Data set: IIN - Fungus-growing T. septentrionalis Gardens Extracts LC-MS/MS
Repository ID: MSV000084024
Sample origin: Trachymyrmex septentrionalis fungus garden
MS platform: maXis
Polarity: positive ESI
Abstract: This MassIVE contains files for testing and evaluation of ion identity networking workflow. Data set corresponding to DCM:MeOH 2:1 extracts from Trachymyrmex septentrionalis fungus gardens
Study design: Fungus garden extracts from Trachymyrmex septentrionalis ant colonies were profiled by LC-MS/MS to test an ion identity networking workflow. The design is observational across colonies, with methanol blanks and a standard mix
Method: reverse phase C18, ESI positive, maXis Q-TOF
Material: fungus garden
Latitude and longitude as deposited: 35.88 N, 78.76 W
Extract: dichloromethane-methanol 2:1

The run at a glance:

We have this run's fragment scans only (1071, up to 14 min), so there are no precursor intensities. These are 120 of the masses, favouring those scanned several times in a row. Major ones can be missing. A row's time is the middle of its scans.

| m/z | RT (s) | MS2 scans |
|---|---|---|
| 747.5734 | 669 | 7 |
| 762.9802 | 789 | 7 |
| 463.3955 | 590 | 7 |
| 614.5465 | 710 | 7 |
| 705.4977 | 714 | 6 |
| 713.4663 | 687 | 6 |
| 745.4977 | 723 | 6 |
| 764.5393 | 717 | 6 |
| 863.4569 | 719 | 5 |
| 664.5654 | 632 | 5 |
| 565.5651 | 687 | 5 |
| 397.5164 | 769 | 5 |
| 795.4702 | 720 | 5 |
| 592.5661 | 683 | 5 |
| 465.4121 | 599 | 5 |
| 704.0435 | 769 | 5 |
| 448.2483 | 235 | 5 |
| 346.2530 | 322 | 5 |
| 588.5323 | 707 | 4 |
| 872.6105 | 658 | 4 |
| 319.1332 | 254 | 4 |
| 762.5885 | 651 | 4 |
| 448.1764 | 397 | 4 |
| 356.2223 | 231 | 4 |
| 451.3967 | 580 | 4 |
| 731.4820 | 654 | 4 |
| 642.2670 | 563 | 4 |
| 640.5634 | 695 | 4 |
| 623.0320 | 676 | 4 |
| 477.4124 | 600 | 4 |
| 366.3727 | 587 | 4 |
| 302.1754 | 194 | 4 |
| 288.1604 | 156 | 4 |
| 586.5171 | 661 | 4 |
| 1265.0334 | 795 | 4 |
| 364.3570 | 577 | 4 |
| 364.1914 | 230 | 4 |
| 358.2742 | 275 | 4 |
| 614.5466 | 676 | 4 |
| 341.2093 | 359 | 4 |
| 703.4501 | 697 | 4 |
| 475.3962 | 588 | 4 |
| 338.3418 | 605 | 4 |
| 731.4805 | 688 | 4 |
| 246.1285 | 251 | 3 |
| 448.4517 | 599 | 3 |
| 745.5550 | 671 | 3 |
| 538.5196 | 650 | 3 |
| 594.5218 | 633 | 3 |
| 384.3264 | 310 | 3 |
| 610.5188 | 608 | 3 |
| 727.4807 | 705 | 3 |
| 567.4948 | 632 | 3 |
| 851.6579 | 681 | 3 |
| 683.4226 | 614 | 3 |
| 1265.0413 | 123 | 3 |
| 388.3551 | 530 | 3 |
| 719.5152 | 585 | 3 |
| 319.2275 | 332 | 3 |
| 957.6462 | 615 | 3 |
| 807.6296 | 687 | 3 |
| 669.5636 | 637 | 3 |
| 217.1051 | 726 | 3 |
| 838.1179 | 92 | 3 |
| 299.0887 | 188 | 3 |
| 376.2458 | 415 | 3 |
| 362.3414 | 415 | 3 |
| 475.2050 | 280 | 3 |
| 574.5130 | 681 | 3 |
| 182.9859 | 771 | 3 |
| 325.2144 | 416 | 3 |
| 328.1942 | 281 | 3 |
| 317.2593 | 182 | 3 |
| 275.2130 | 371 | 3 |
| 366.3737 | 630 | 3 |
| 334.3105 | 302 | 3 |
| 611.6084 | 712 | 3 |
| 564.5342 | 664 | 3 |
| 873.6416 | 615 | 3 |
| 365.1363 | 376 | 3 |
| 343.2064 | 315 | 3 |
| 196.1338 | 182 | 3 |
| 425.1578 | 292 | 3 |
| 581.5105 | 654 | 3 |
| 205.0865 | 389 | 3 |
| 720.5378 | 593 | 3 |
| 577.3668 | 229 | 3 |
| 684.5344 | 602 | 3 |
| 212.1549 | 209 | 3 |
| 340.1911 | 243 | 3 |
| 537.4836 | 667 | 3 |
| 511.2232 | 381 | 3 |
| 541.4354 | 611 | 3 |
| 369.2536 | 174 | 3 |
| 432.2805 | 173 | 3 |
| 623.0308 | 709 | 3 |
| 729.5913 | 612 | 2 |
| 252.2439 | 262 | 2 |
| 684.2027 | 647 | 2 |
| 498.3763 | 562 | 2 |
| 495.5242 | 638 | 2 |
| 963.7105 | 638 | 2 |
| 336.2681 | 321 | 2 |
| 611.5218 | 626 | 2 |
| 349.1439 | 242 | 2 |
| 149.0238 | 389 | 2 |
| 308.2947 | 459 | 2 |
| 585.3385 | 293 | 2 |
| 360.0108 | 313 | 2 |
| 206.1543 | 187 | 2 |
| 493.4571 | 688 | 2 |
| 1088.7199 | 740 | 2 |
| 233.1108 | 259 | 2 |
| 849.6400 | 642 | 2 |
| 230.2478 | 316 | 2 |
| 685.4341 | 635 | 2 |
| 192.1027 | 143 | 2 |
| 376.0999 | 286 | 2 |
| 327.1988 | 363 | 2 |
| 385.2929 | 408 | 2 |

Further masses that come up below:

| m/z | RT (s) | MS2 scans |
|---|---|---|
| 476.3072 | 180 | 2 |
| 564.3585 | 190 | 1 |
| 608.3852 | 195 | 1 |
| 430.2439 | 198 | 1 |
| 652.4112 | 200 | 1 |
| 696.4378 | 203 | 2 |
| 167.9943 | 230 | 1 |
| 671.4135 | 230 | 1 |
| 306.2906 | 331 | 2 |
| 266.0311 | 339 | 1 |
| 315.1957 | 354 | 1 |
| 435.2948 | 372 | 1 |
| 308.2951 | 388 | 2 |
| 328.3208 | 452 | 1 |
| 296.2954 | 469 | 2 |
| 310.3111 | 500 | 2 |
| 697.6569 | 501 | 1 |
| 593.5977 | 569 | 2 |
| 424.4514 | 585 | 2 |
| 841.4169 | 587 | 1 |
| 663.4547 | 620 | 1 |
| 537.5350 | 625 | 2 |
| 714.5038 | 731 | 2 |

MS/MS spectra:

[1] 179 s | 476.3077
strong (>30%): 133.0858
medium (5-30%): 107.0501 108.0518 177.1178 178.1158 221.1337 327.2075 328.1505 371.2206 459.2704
Likely decaethylene glycol, OCCOCCOCCOCCOCCOCCOCCOCCOCCOCCO (C20H42O11, [M+NH4]+).
Possible structures for C20H42O11 [M+NH4]+ (probability): 0.85 decaethylene glycol, OCCOCCOCCOCCOCCOCCOCCOCCOCCOCCO | 0.15 something else
Peak formulas, by exact mass: 221.1337: C17H17+ | 133.0858: C6H13O3+ (*CCOCCOCCO) | 107.0501: C7H7O+

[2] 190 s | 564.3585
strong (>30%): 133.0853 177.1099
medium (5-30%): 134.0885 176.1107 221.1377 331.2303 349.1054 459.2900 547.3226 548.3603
Likely dodecaethylene glycol, OCCOCCOCCOCCOCCOCCOCCOCCOCCOCCOCCOCCO (C24H50O13, [M+NH4]+). Class: Organooxygen compounds.
Possible structures for C24H50O13 [M+NH4]+ (probability): 0.83 dodecaethylene glycol, OCCOCCOCCOCCOCCOCCOCCOCCOCCOCCOCCOCCO | 0.17 something else
Peak formulas, by exact mass: 221.1377: C10H21O5+ (*CCOCCOCCOCCOCCO) | 133.0853: C6H13O3+ (*CCOCCOCCO)

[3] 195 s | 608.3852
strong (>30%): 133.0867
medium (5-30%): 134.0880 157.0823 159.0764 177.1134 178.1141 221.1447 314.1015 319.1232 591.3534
[M+NH4]+ of C26H54O14: HO-PEG13-OH, OCCOCCOCCOCCOCCOCCOCCOCCOCCOCCOCCOCCOCCO. Class: Organooxygen compounds.
Possible structures for C26H54O14 [M+NH4]+ (probability): 1.00 HO-PEG13-OH, OCCOCCOCCOCCOCCOCCOCCOCCOCCOCCOCCOCCOCCO | 0.00 something else
Peak formulas, by exact mass: 591.3534: C26H55O14+ | 319.1232: C10H23O11+ | 177.1134: C8H17O4+ (*CCOCCOCCOCCO) | 133.0867: C6H13O3+ (*CCOCCOCCO)

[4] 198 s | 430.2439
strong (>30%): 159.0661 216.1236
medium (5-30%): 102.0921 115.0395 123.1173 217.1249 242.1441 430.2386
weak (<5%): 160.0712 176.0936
Likely COC(=O)CCC(=O)OCCN1C(C)(C)CC(OC(=O)CCC(=O)OC)CC1(C)C (C21H35NO8, [M+H]+). Class: Carboxylic acids and derivatives.
Possible structures for C21H35NO8 [M+H]+ (probability): 0.77 COC(=O)CCC(=O)OCCN1C(C)(C)CC(OC(=O)CCC(=O)OC)CC1(C)C | 0.23 something else
Peak formulas, by exact mass: 430.2386: C21H36NO8+ (precursor) | 216.1236: C10H18NO4+ | 159.0661: C7H11O4+ (*CCOC(=O)CCC(=O)OC) | 123.1173: C9H15+ | 115.0395: C5H7O3+ (*C(=O)CCC(=O)OC) | 102.0921: C5H12NO+

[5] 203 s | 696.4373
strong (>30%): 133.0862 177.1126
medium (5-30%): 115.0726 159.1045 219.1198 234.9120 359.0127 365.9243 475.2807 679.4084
[M+NH4]+ of C30H62O16: HO-PEG15-OH, OCCOCCOCCOCCOCCOCCOCCOCCOCCOCCOCCOCCOCCOCCOCCO.
Possible structures for C30H62O16 [M+NH4]+ (probability): 0.95 HO-PEG15-OH, OCCOCCOCCOCCOCCOCCOCCOCCOCCOCCOCCOCCOCCOCCOCCO | 0.05 something else
Peak formulas, by exact mass: 679.4084: C30H63O16+ | 177.1126: C8H17O4+ (*CCOCCOCCOCCO) | 133.0862: C6H13O3+ (*CCOCCOCCO)

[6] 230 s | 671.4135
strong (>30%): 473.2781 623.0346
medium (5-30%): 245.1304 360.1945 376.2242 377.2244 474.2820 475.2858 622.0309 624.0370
Tentatively CC(C)CC(NC(=O)C(Cc1ccccc1)NC(=O)C1CCCN1C(=O)C1CCCN1C(=O)C(NC(=O)C(N)C(C)C)C(C)C)C(=O)O or a related isomer (C35H54N6O7, [M+H]+). Class: Polypeptides.
Peak formulas, by exact mass: 473.2781: C25H37N4O5+ | 377.2244: C24H29N2O2+ | 245.1304: C19H17+

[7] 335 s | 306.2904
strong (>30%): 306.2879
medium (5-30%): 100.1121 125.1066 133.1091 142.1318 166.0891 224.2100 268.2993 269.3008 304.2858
Likely 1,2,3-tricyclohexylguanidine, C1CCC(N=C(NC2CCCCC2)NC2CCCCC2)CC1 (C19H35N3, [M+H]+).

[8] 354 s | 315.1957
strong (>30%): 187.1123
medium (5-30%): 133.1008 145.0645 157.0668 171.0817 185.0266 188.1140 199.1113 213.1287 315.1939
[M+H]+ of C20H26O3. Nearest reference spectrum 1,4a-dimethyl-9-oxo-7-propan-2-yl-3,4,10,10a-tetrahydro-2H-phenanthrene-1-carboxylic acid, CC(C)c1ccc2c(c1)C(=O)CC1C(C)(C(=O)O)CCCC21C; the fit is partial, so an isomer is as likely. Belongs to Lipids and lipid-like molecules / Prenol lipids.
Peak formulas, by exact mass: 315.1939: C20H27O3+ (precursor) | 213.1287: C15H17O+ | 199.1113: C14H15O+ | 187.1123: C13H15O+ | 171.0817: C12H11O+ | 145.0645: C10H9O+ | 133.1008: C10H13+

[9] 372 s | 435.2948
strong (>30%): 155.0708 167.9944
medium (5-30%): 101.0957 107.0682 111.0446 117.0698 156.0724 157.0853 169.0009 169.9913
Tentatively Bis[2-(2-butoxyethoxy)ethyl] hexandioate, CCCCOCCOCCOC(=O)CCCCC(=O)OCCOCCOCCCC or a related isomer (C22H42O8, [M+H]+).
Peak formulas, by exact mass: 157.0853: C8H13O3+ | 155.0708: C8H11O3+ | 117.0698: C9H9+ | 111.0446: C6H7O2+ | 101.0957: C6H13O+

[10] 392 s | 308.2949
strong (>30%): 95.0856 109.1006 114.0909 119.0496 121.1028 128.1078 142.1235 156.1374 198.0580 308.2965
Tentatively the lipid FA 20:2 amide (C20H37NO, [M+H]+).
Peak formulas, by exact mass: 308.2965: C20H38NO+ (precursor) | 156.1374: C9H18NO+ | 142.1235: C8H16NO+ | 128.1078: C7H14NO+ | 114.0909: C6H12NO+ | 109.1006: C8H13+ | 95.0856: C7H11+

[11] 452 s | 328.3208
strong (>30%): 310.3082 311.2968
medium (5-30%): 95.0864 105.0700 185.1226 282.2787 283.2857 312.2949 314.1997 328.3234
Tentatively NAE 18:0, CCCCCCCCCCCCCCCCCC(=O)NCCO or a related isomer (C20H41NO2, [M+H]+).
Peak formulas, by exact mass: 328.3234: C20H42NO2+ (precursor) | 311.2968: C20H39O2+ | 310.3082: C20H40NO+ | 282.2787: C18H36NO+ | 105.0700: C8H9+ | 95.0864: C7H11+

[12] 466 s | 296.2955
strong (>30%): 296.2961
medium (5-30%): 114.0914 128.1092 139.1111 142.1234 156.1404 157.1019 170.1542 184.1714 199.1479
Tentatively amylamine-C14:1, CCCCC=CCCCCCCCC(=O)NCCCCC or a related isomer (C19H37NO, [M+H]+).

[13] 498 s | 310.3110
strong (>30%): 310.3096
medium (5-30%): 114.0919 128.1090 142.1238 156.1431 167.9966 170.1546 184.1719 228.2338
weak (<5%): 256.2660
Tentatively amylamine-C15:1, CCCCC=CCCCCCCCCC(=O)NCCCCC or a related isomer (C20H39NO, [M+H]+).

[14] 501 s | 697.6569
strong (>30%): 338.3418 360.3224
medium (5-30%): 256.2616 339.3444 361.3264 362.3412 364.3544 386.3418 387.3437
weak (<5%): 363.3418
Tentatively N-cyclohexylhexadecanamide, CCCCCCCCCCCCCCCC(=O)NC1CCCCC1 or a related isomer (C22H43NO, [2M+Na]+). This ion alone may not settle the call.
Peak formulas, by exact mass: 386.3418: C24H45NNaO+ | 360.3224: C22H43NNaO+ | 338.3418: C22H44NO+ | 256.2616: C16H34NO+

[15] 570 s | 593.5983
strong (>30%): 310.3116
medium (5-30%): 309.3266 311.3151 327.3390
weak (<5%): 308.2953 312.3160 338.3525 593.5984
Likely CCCCCCCCCCCCCCCCCC(=O)NCCNC(=O)CCCCCCCCCCCCCCCCC or a close isomer (C38H76N2O2, [M+H]+). Class: Fatty Acyls.
Peak formulas, by exact mass: 593.5984: C38H77N2O2+ (precursor) | 327.3390: C20H43N2O+ | 310.3116: C20H40NO+ | 309.3266: C20H41N2+

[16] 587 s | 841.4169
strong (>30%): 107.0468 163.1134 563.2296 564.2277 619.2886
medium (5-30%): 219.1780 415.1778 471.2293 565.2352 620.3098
[M+H]+ of C49H60O12; best candidate, uncertain: CC(C)(C)c1cc(CCC(=O)OCC(COC(=O)CCc2ccc(O)cc2)(COC(=O)CCc2ccc(O)cc2)COC(=O)CCc2ccc(O)cc2)cc(C(C)(C)C)c1O. Class: Carboxylic acids and derivatives. A better scan would help confirm this.
Possible structures for C49H60O12 [M+H]+ (probability): 0.59 CC(C)(C)c1cc(CCC(=O)OCC(COC(=O)CCc2ccc(O)cc2)(COC(=O)CCc2ccc(O)cc2)COC(=O)CCc2ccc(O)cc2)cc(C(C)(C)C)c1O | 0.41 something else
Peak formulas, by exact mass: 619.2886: C36H43O9+ | 563.2296: C32H35O9+ | 471.2293: C34H31O2+

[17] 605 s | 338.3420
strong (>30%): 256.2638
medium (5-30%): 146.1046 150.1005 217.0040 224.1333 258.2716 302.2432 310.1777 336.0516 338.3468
Tentatively N-cyclohexylhexadecanamide, CCCCCCCCCCCCCCCC(=O)NC1CCCCC1 or a related isomer (C22H43NO, [M+H]+). Class: Fatty Acyls. A better scan would help confirm this.
Peak formulas, by exact mass: 256.2638: C16H34NO+

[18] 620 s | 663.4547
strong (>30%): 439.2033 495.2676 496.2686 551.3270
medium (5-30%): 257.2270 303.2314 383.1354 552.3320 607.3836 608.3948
Tris(2,4-di-tert-butylphenyl)phosphate, C42H63O4P, [M+H]+, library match (level 2). SMILES CC(C)(C)c1ccc(OP(=O)(Oc2ccc(C(C)(C)C)cc2C(C)(C)C)Oc2ccc(C(C)(C)C)cc2C(C)(C)C)c(C(C)(C)C)c1. Belongs to Organic phosphoric acids and derivatives.
Peak formulas, by exact mass: 551.3270: C34H48O4P+ | 495.2676: C30H40O4P+ | 439.2033: C26H32O4P+

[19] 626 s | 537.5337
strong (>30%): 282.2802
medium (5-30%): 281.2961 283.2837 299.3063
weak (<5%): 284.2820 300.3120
Tentatively N-[2-(hexadecanoylamino)ethyl]hexadecanamide, CCCCCCCCCCCCCCCC(=O)NCCNC(=O)CCCCCCCCCCCCCCC or a related isomer (C34H68N2O2, [M+H]+). Class: Fatty Acyls.
Peak formulas, by exact mass: 299.3063: C18H39N2O+ | 282.2802: C18H36NO+ | 281.2961: C18H37N2+

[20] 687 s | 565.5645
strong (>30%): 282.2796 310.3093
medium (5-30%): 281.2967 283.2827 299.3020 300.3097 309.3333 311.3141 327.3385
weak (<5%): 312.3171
Likely N-[2-(hexadecanoylamino)ethyl]octadecanamide, CCCCCCCCCCCCCCCCCC(=O)NCCNC(=O)CCCCCCCCCCCCCCC or a close isomer (C36H72N2O2, [M+H]+). Class: Fatty Acyls. A better scan would help confirm this.
Peak formulas, by exact mass: 327.3385: C20H43N2O+ | 310.3093: C20H40NO+ | 282.2796: C18H36NO+ | 281.2967: C18H37N2+

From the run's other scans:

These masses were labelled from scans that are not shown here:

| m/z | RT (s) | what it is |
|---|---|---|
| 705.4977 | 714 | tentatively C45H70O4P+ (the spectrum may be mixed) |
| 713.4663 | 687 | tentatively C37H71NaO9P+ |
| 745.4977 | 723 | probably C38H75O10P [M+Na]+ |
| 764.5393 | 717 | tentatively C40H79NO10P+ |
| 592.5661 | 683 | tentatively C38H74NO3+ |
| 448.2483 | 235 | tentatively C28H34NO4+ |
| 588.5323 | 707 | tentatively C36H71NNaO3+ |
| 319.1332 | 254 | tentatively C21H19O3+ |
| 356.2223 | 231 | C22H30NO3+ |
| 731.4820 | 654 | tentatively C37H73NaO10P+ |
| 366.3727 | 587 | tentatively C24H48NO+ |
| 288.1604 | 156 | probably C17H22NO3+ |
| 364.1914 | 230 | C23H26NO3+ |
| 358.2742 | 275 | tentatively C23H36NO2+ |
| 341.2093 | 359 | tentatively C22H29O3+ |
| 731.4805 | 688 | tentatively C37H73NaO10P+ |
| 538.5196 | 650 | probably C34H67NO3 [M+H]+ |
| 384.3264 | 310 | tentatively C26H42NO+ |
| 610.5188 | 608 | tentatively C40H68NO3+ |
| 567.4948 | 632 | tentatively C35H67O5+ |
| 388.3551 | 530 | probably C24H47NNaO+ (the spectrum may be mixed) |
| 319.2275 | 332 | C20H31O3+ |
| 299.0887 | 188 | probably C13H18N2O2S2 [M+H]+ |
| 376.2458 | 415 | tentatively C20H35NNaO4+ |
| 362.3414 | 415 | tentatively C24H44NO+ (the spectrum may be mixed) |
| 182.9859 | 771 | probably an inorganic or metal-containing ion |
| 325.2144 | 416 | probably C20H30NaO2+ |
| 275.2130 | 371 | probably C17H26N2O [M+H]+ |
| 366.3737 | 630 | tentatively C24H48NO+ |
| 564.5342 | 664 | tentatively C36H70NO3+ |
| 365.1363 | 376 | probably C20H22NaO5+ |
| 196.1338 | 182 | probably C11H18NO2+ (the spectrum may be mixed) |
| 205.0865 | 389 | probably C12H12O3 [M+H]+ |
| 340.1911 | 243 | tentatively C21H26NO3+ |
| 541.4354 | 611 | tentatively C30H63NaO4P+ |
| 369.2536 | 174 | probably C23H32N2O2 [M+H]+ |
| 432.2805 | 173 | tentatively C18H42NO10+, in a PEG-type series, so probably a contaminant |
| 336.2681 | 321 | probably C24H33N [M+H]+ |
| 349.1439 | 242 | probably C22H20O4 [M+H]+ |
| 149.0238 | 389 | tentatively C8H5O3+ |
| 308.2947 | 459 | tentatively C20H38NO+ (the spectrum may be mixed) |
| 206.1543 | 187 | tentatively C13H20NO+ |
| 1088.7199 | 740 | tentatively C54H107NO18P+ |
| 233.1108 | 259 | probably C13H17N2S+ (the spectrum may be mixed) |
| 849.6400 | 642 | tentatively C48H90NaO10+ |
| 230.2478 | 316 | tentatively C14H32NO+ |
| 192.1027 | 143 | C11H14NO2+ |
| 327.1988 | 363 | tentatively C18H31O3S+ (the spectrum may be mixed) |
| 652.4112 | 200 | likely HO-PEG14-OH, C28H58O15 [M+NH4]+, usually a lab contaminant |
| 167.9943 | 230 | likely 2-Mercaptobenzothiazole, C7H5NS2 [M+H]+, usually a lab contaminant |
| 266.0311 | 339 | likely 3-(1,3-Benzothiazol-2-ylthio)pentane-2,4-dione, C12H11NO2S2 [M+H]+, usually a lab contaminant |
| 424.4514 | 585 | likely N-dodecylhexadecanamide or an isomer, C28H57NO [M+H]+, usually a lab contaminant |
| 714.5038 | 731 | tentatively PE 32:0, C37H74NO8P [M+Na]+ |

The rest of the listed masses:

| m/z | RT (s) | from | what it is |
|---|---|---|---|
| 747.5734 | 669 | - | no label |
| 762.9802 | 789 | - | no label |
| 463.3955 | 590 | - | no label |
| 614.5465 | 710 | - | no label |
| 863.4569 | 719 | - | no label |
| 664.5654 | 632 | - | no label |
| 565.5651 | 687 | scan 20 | likely N-[2-(hexadecanoylamino)ethyl]octadecanamide or an isomer, C36H72N2O2 [M+H]+, usually a lab contaminant |
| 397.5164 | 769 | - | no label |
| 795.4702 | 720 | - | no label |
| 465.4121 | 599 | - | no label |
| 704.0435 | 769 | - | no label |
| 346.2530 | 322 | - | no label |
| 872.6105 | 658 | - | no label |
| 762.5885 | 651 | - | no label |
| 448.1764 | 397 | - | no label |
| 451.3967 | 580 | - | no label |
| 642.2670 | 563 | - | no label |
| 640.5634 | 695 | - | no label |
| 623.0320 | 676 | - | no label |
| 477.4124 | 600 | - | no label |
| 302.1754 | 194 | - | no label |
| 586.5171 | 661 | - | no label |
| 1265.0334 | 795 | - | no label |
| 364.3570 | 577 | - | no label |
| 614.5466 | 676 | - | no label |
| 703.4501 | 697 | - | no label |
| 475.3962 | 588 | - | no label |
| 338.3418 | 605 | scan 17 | tentatively N-cyclohexylhexadecanamide or an isomer, C22H43NO [M+H]+, usually a lab contaminant |
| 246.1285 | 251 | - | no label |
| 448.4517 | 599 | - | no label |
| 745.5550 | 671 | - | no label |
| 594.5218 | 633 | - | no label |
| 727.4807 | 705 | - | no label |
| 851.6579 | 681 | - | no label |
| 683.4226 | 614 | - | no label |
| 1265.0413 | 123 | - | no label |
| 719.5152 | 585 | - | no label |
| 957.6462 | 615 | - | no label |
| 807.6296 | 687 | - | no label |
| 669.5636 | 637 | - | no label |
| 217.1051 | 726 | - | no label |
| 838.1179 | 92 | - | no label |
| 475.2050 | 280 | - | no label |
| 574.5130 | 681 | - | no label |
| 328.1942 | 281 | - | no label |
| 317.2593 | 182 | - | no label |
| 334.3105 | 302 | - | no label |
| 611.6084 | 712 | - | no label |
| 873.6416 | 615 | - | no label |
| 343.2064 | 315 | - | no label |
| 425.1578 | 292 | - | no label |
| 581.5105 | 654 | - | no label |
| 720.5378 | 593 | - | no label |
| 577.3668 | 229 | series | probably a PEG-type polymer or detergent, one of a series with steps of C2H4O |
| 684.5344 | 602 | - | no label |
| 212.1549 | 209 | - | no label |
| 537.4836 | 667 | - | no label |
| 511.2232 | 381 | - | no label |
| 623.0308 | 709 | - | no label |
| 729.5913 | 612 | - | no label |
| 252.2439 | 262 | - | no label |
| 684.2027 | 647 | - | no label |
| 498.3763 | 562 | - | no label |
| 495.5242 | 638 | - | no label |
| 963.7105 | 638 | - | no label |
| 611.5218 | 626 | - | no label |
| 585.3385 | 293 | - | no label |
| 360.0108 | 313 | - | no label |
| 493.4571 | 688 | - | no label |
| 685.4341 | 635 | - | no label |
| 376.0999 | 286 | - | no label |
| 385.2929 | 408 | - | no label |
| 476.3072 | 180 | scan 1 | likely decaethylene glycol, C20H42O11 [M+NH4]+, usually a lab contaminant |
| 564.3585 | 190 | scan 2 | likely dodecaethylene glycol, C24H50O13 [M+NH4]+, usually a lab contaminant |
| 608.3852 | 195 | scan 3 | HO-PEG13-OH, C26H54O14 [M+NH4]+, usually a lab contaminant |
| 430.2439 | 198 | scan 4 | likely COC(=O)CCC(=O)OCCN1C(C)(C)CC(OC(=O)CCC(=O)OC)CC1(C)C, C21H35NO8 [M+H]+, usually a lab contaminant |
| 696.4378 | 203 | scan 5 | HO-PEG15-OH, C30H62O16 [M+NH4]+, usually a lab contaminant |
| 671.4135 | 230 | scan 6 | tentatively CC(C)CC(NC(=O)C(Cc1ccccc1)NC(=O)C1CCCN1C(=O)C1CCCN1C(=O)C(NC(=O)C(N)C(C)C)C(C)C)C(=O)O or an isomer, C35H54N6O7 [M+H]+ |
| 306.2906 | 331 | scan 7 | likely 1,2,3-tricyclohexylguanidine, C19H35N3 [M+H]+, usually a lab contaminant |
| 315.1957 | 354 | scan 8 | tentatively 1,4a-dimethyl-9-oxo-7-propan-2-yl-3,4,10,10a-tetrahydro-2H-phenanthrene-1-carboxylic acid or an isomer, C20H26O3 [M+H]+ |
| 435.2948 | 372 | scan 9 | tentatively Bis[2-(2-butoxyethoxy)ethyl] hexandioate or an isomer, C22H42O8 [M+H]+, usually a lab contaminant |
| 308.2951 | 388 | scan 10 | tentatively FA 20:2 amide, C20H37NO [M+H]+ |
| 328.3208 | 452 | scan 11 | tentatively NAE 18:0 or an isomer, C20H41NO2 [M+H]+ |
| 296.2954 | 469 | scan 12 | tentatively amylamine-C14:1 or an isomer, C19H37NO [M+H]+ |
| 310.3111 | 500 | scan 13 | tentatively amylamine-C15:1 or an isomer, C20H39NO [M+H]+ |
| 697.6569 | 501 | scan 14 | tentatively N-cyclohexylhexadecanamide or an isomer, C22H43NO [2M+Na]+, usually a lab contaminant |
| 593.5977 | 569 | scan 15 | likely CCCCCCCCCCCCCCCCCC(=O)NCCNC(=O)CCCCCCCCCCCCCCCCC or an isomer, C38H76N2O2 [M+H]+, usually a lab contaminant |
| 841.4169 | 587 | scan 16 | tentatively CC(C)(C)c1cc(CCC(=O)OCC(COC(=O)CCc2ccc(O)cc2)(COC(=O)CCc2ccc(O)cc2)COC(=O)CCc2ccc(O)cc2)cc(C(C)(C)C)c1O, C49H60O12 [M+H]+, usually a lab contaminant |
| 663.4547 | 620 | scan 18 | putatively Tris(2,4-di-tert-butylphenyl)phosphate, C42H63O4P [M+H]+, usually a lab contaminant |
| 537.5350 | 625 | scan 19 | tentatively N-[2-(hexadecanoylamino)ethyl]hexadecanamide or an isomer, C34H68N2O2 [M+H]+, usually a lab contaminant |

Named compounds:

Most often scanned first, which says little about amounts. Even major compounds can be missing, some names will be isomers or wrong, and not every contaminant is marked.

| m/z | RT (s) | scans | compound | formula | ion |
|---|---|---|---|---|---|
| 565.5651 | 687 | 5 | likely N-[2-(hexadecanoylamino)ethyl]octadecanamide or an isomer, usually a lab contaminant | C36H72N2O2 | [M+H]+ |
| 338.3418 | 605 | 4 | tentatively N-cyclohexylhexadecanamide or an isomer, usually a lab contaminant | C22H43NO | [M+H]+ |
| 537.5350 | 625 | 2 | tentatively N-[2-(hexadecanoylamino)ethyl]hexadecanamide or an isomer, usually a lab contaminant | C34H68N2O2 | [M+H]+ |
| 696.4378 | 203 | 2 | HO-PEG15-OH, usually a lab contaminant | C30H62O16 | [M+NH4]+ |
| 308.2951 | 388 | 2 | tentatively FA 20:2 amide | C20H37NO | [M+H]+ |
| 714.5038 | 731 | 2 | tentatively PE 32:0 | C37H74NO8P | [M+Na]+ |
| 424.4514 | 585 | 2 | likely N-dodecylhexadecanamide or an isomer, usually a lab contaminant | C28H57NO | [M+H]+ |
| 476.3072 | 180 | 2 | likely decaethylene glycol, usually a lab contaminant | C20H42O11 | [M+NH4]+ |
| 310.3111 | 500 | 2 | tentatively amylamine-C15:1 or an isomer | C20H39NO | [M+H]+ |
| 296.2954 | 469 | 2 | tentatively amylamine-C14:1 or an isomer | C19H37NO | [M+H]+ |
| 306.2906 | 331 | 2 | likely 1,2,3-tricyclohexylguanidine, usually a lab contaminant | C19H35N3 | [M+H]+ |
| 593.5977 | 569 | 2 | likely CCCCCCCCCCCCCCCCCC(=O)NCCNC(=O)CCCCCCCCCCCCCCCCC or an isomer, usually a lab contaminant | C38H76N2O2 | [M+H]+ |
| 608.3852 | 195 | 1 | HO-PEG13-OH, usually a lab contaminant | C26H54O14 | [M+NH4]+ |
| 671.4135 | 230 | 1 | tentatively CC(C)CC(NC(=O)C(Cc1ccccc1)NC(=O)C1CCCN1C(=O)C1CCCN1C(=O)C(NC(=O)C(N)C(C)C)C(C)C)C(=O)O or an isomer | C35H54N6O7 | [M+H]+ |
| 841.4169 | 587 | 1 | tentatively CC(C)(C)c1cc(CCC(=O)OCC(COC(=O)CCc2ccc(O)cc2)(COC(=O)CCc2ccc(O)cc2)COC(=O)CCc2ccc(O)cc2)cc(C(C)(C)C)c1O, usually a lab contaminant | C49H60O12 | [M+H]+ |
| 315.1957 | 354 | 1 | tentatively 1,4a-dimethyl-9-oxo-7-propan-2-yl-3,4,10,10a-tetrahydro-2H-phenanthrene-1-carboxylic acid or an isomer | C20H26O3 | [M+H]+ |
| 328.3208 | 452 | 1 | tentatively NAE 18:0 or an isomer | C20H41NO2 | [M+H]+ |
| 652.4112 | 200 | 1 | likely HO-PEG14-OH, usually a lab contaminant | C28H58O15 | [M+NH4]+ |
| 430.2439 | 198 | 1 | likely COC(=O)CCC(=O)OCCN1C(C)(C)CC(OC(=O)CCC(=O)OC)CC1(C)C, usually a lab contaminant | C21H35NO8 | [M+H]+ |
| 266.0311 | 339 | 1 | likely 3-(1,3-Benzothiazol-2-ylthio)pentane-2,4-dione, usually a lab contaminant | C12H11NO2S2 | [M+H]+ |
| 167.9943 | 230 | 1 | likely 2-Mercaptobenzothiazole, usually a lab contaminant | C7H5NS2 | [M+H]+ |
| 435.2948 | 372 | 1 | tentatively Bis[2-(2-butoxyethoxy)ethyl] hexandioate or an isomer, usually a lab contaminant | C22H42O8 | [M+H]+ |
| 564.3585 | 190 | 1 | likely dodecaethylene glycol, usually a lab contaminant | C24H50O13 | [M+NH4]+ |
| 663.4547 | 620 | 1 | putatively Tris(2,4-di-tert-butylphenyl)phosphate, usually a lab contaminant | C42H63O4P | [M+H]+ |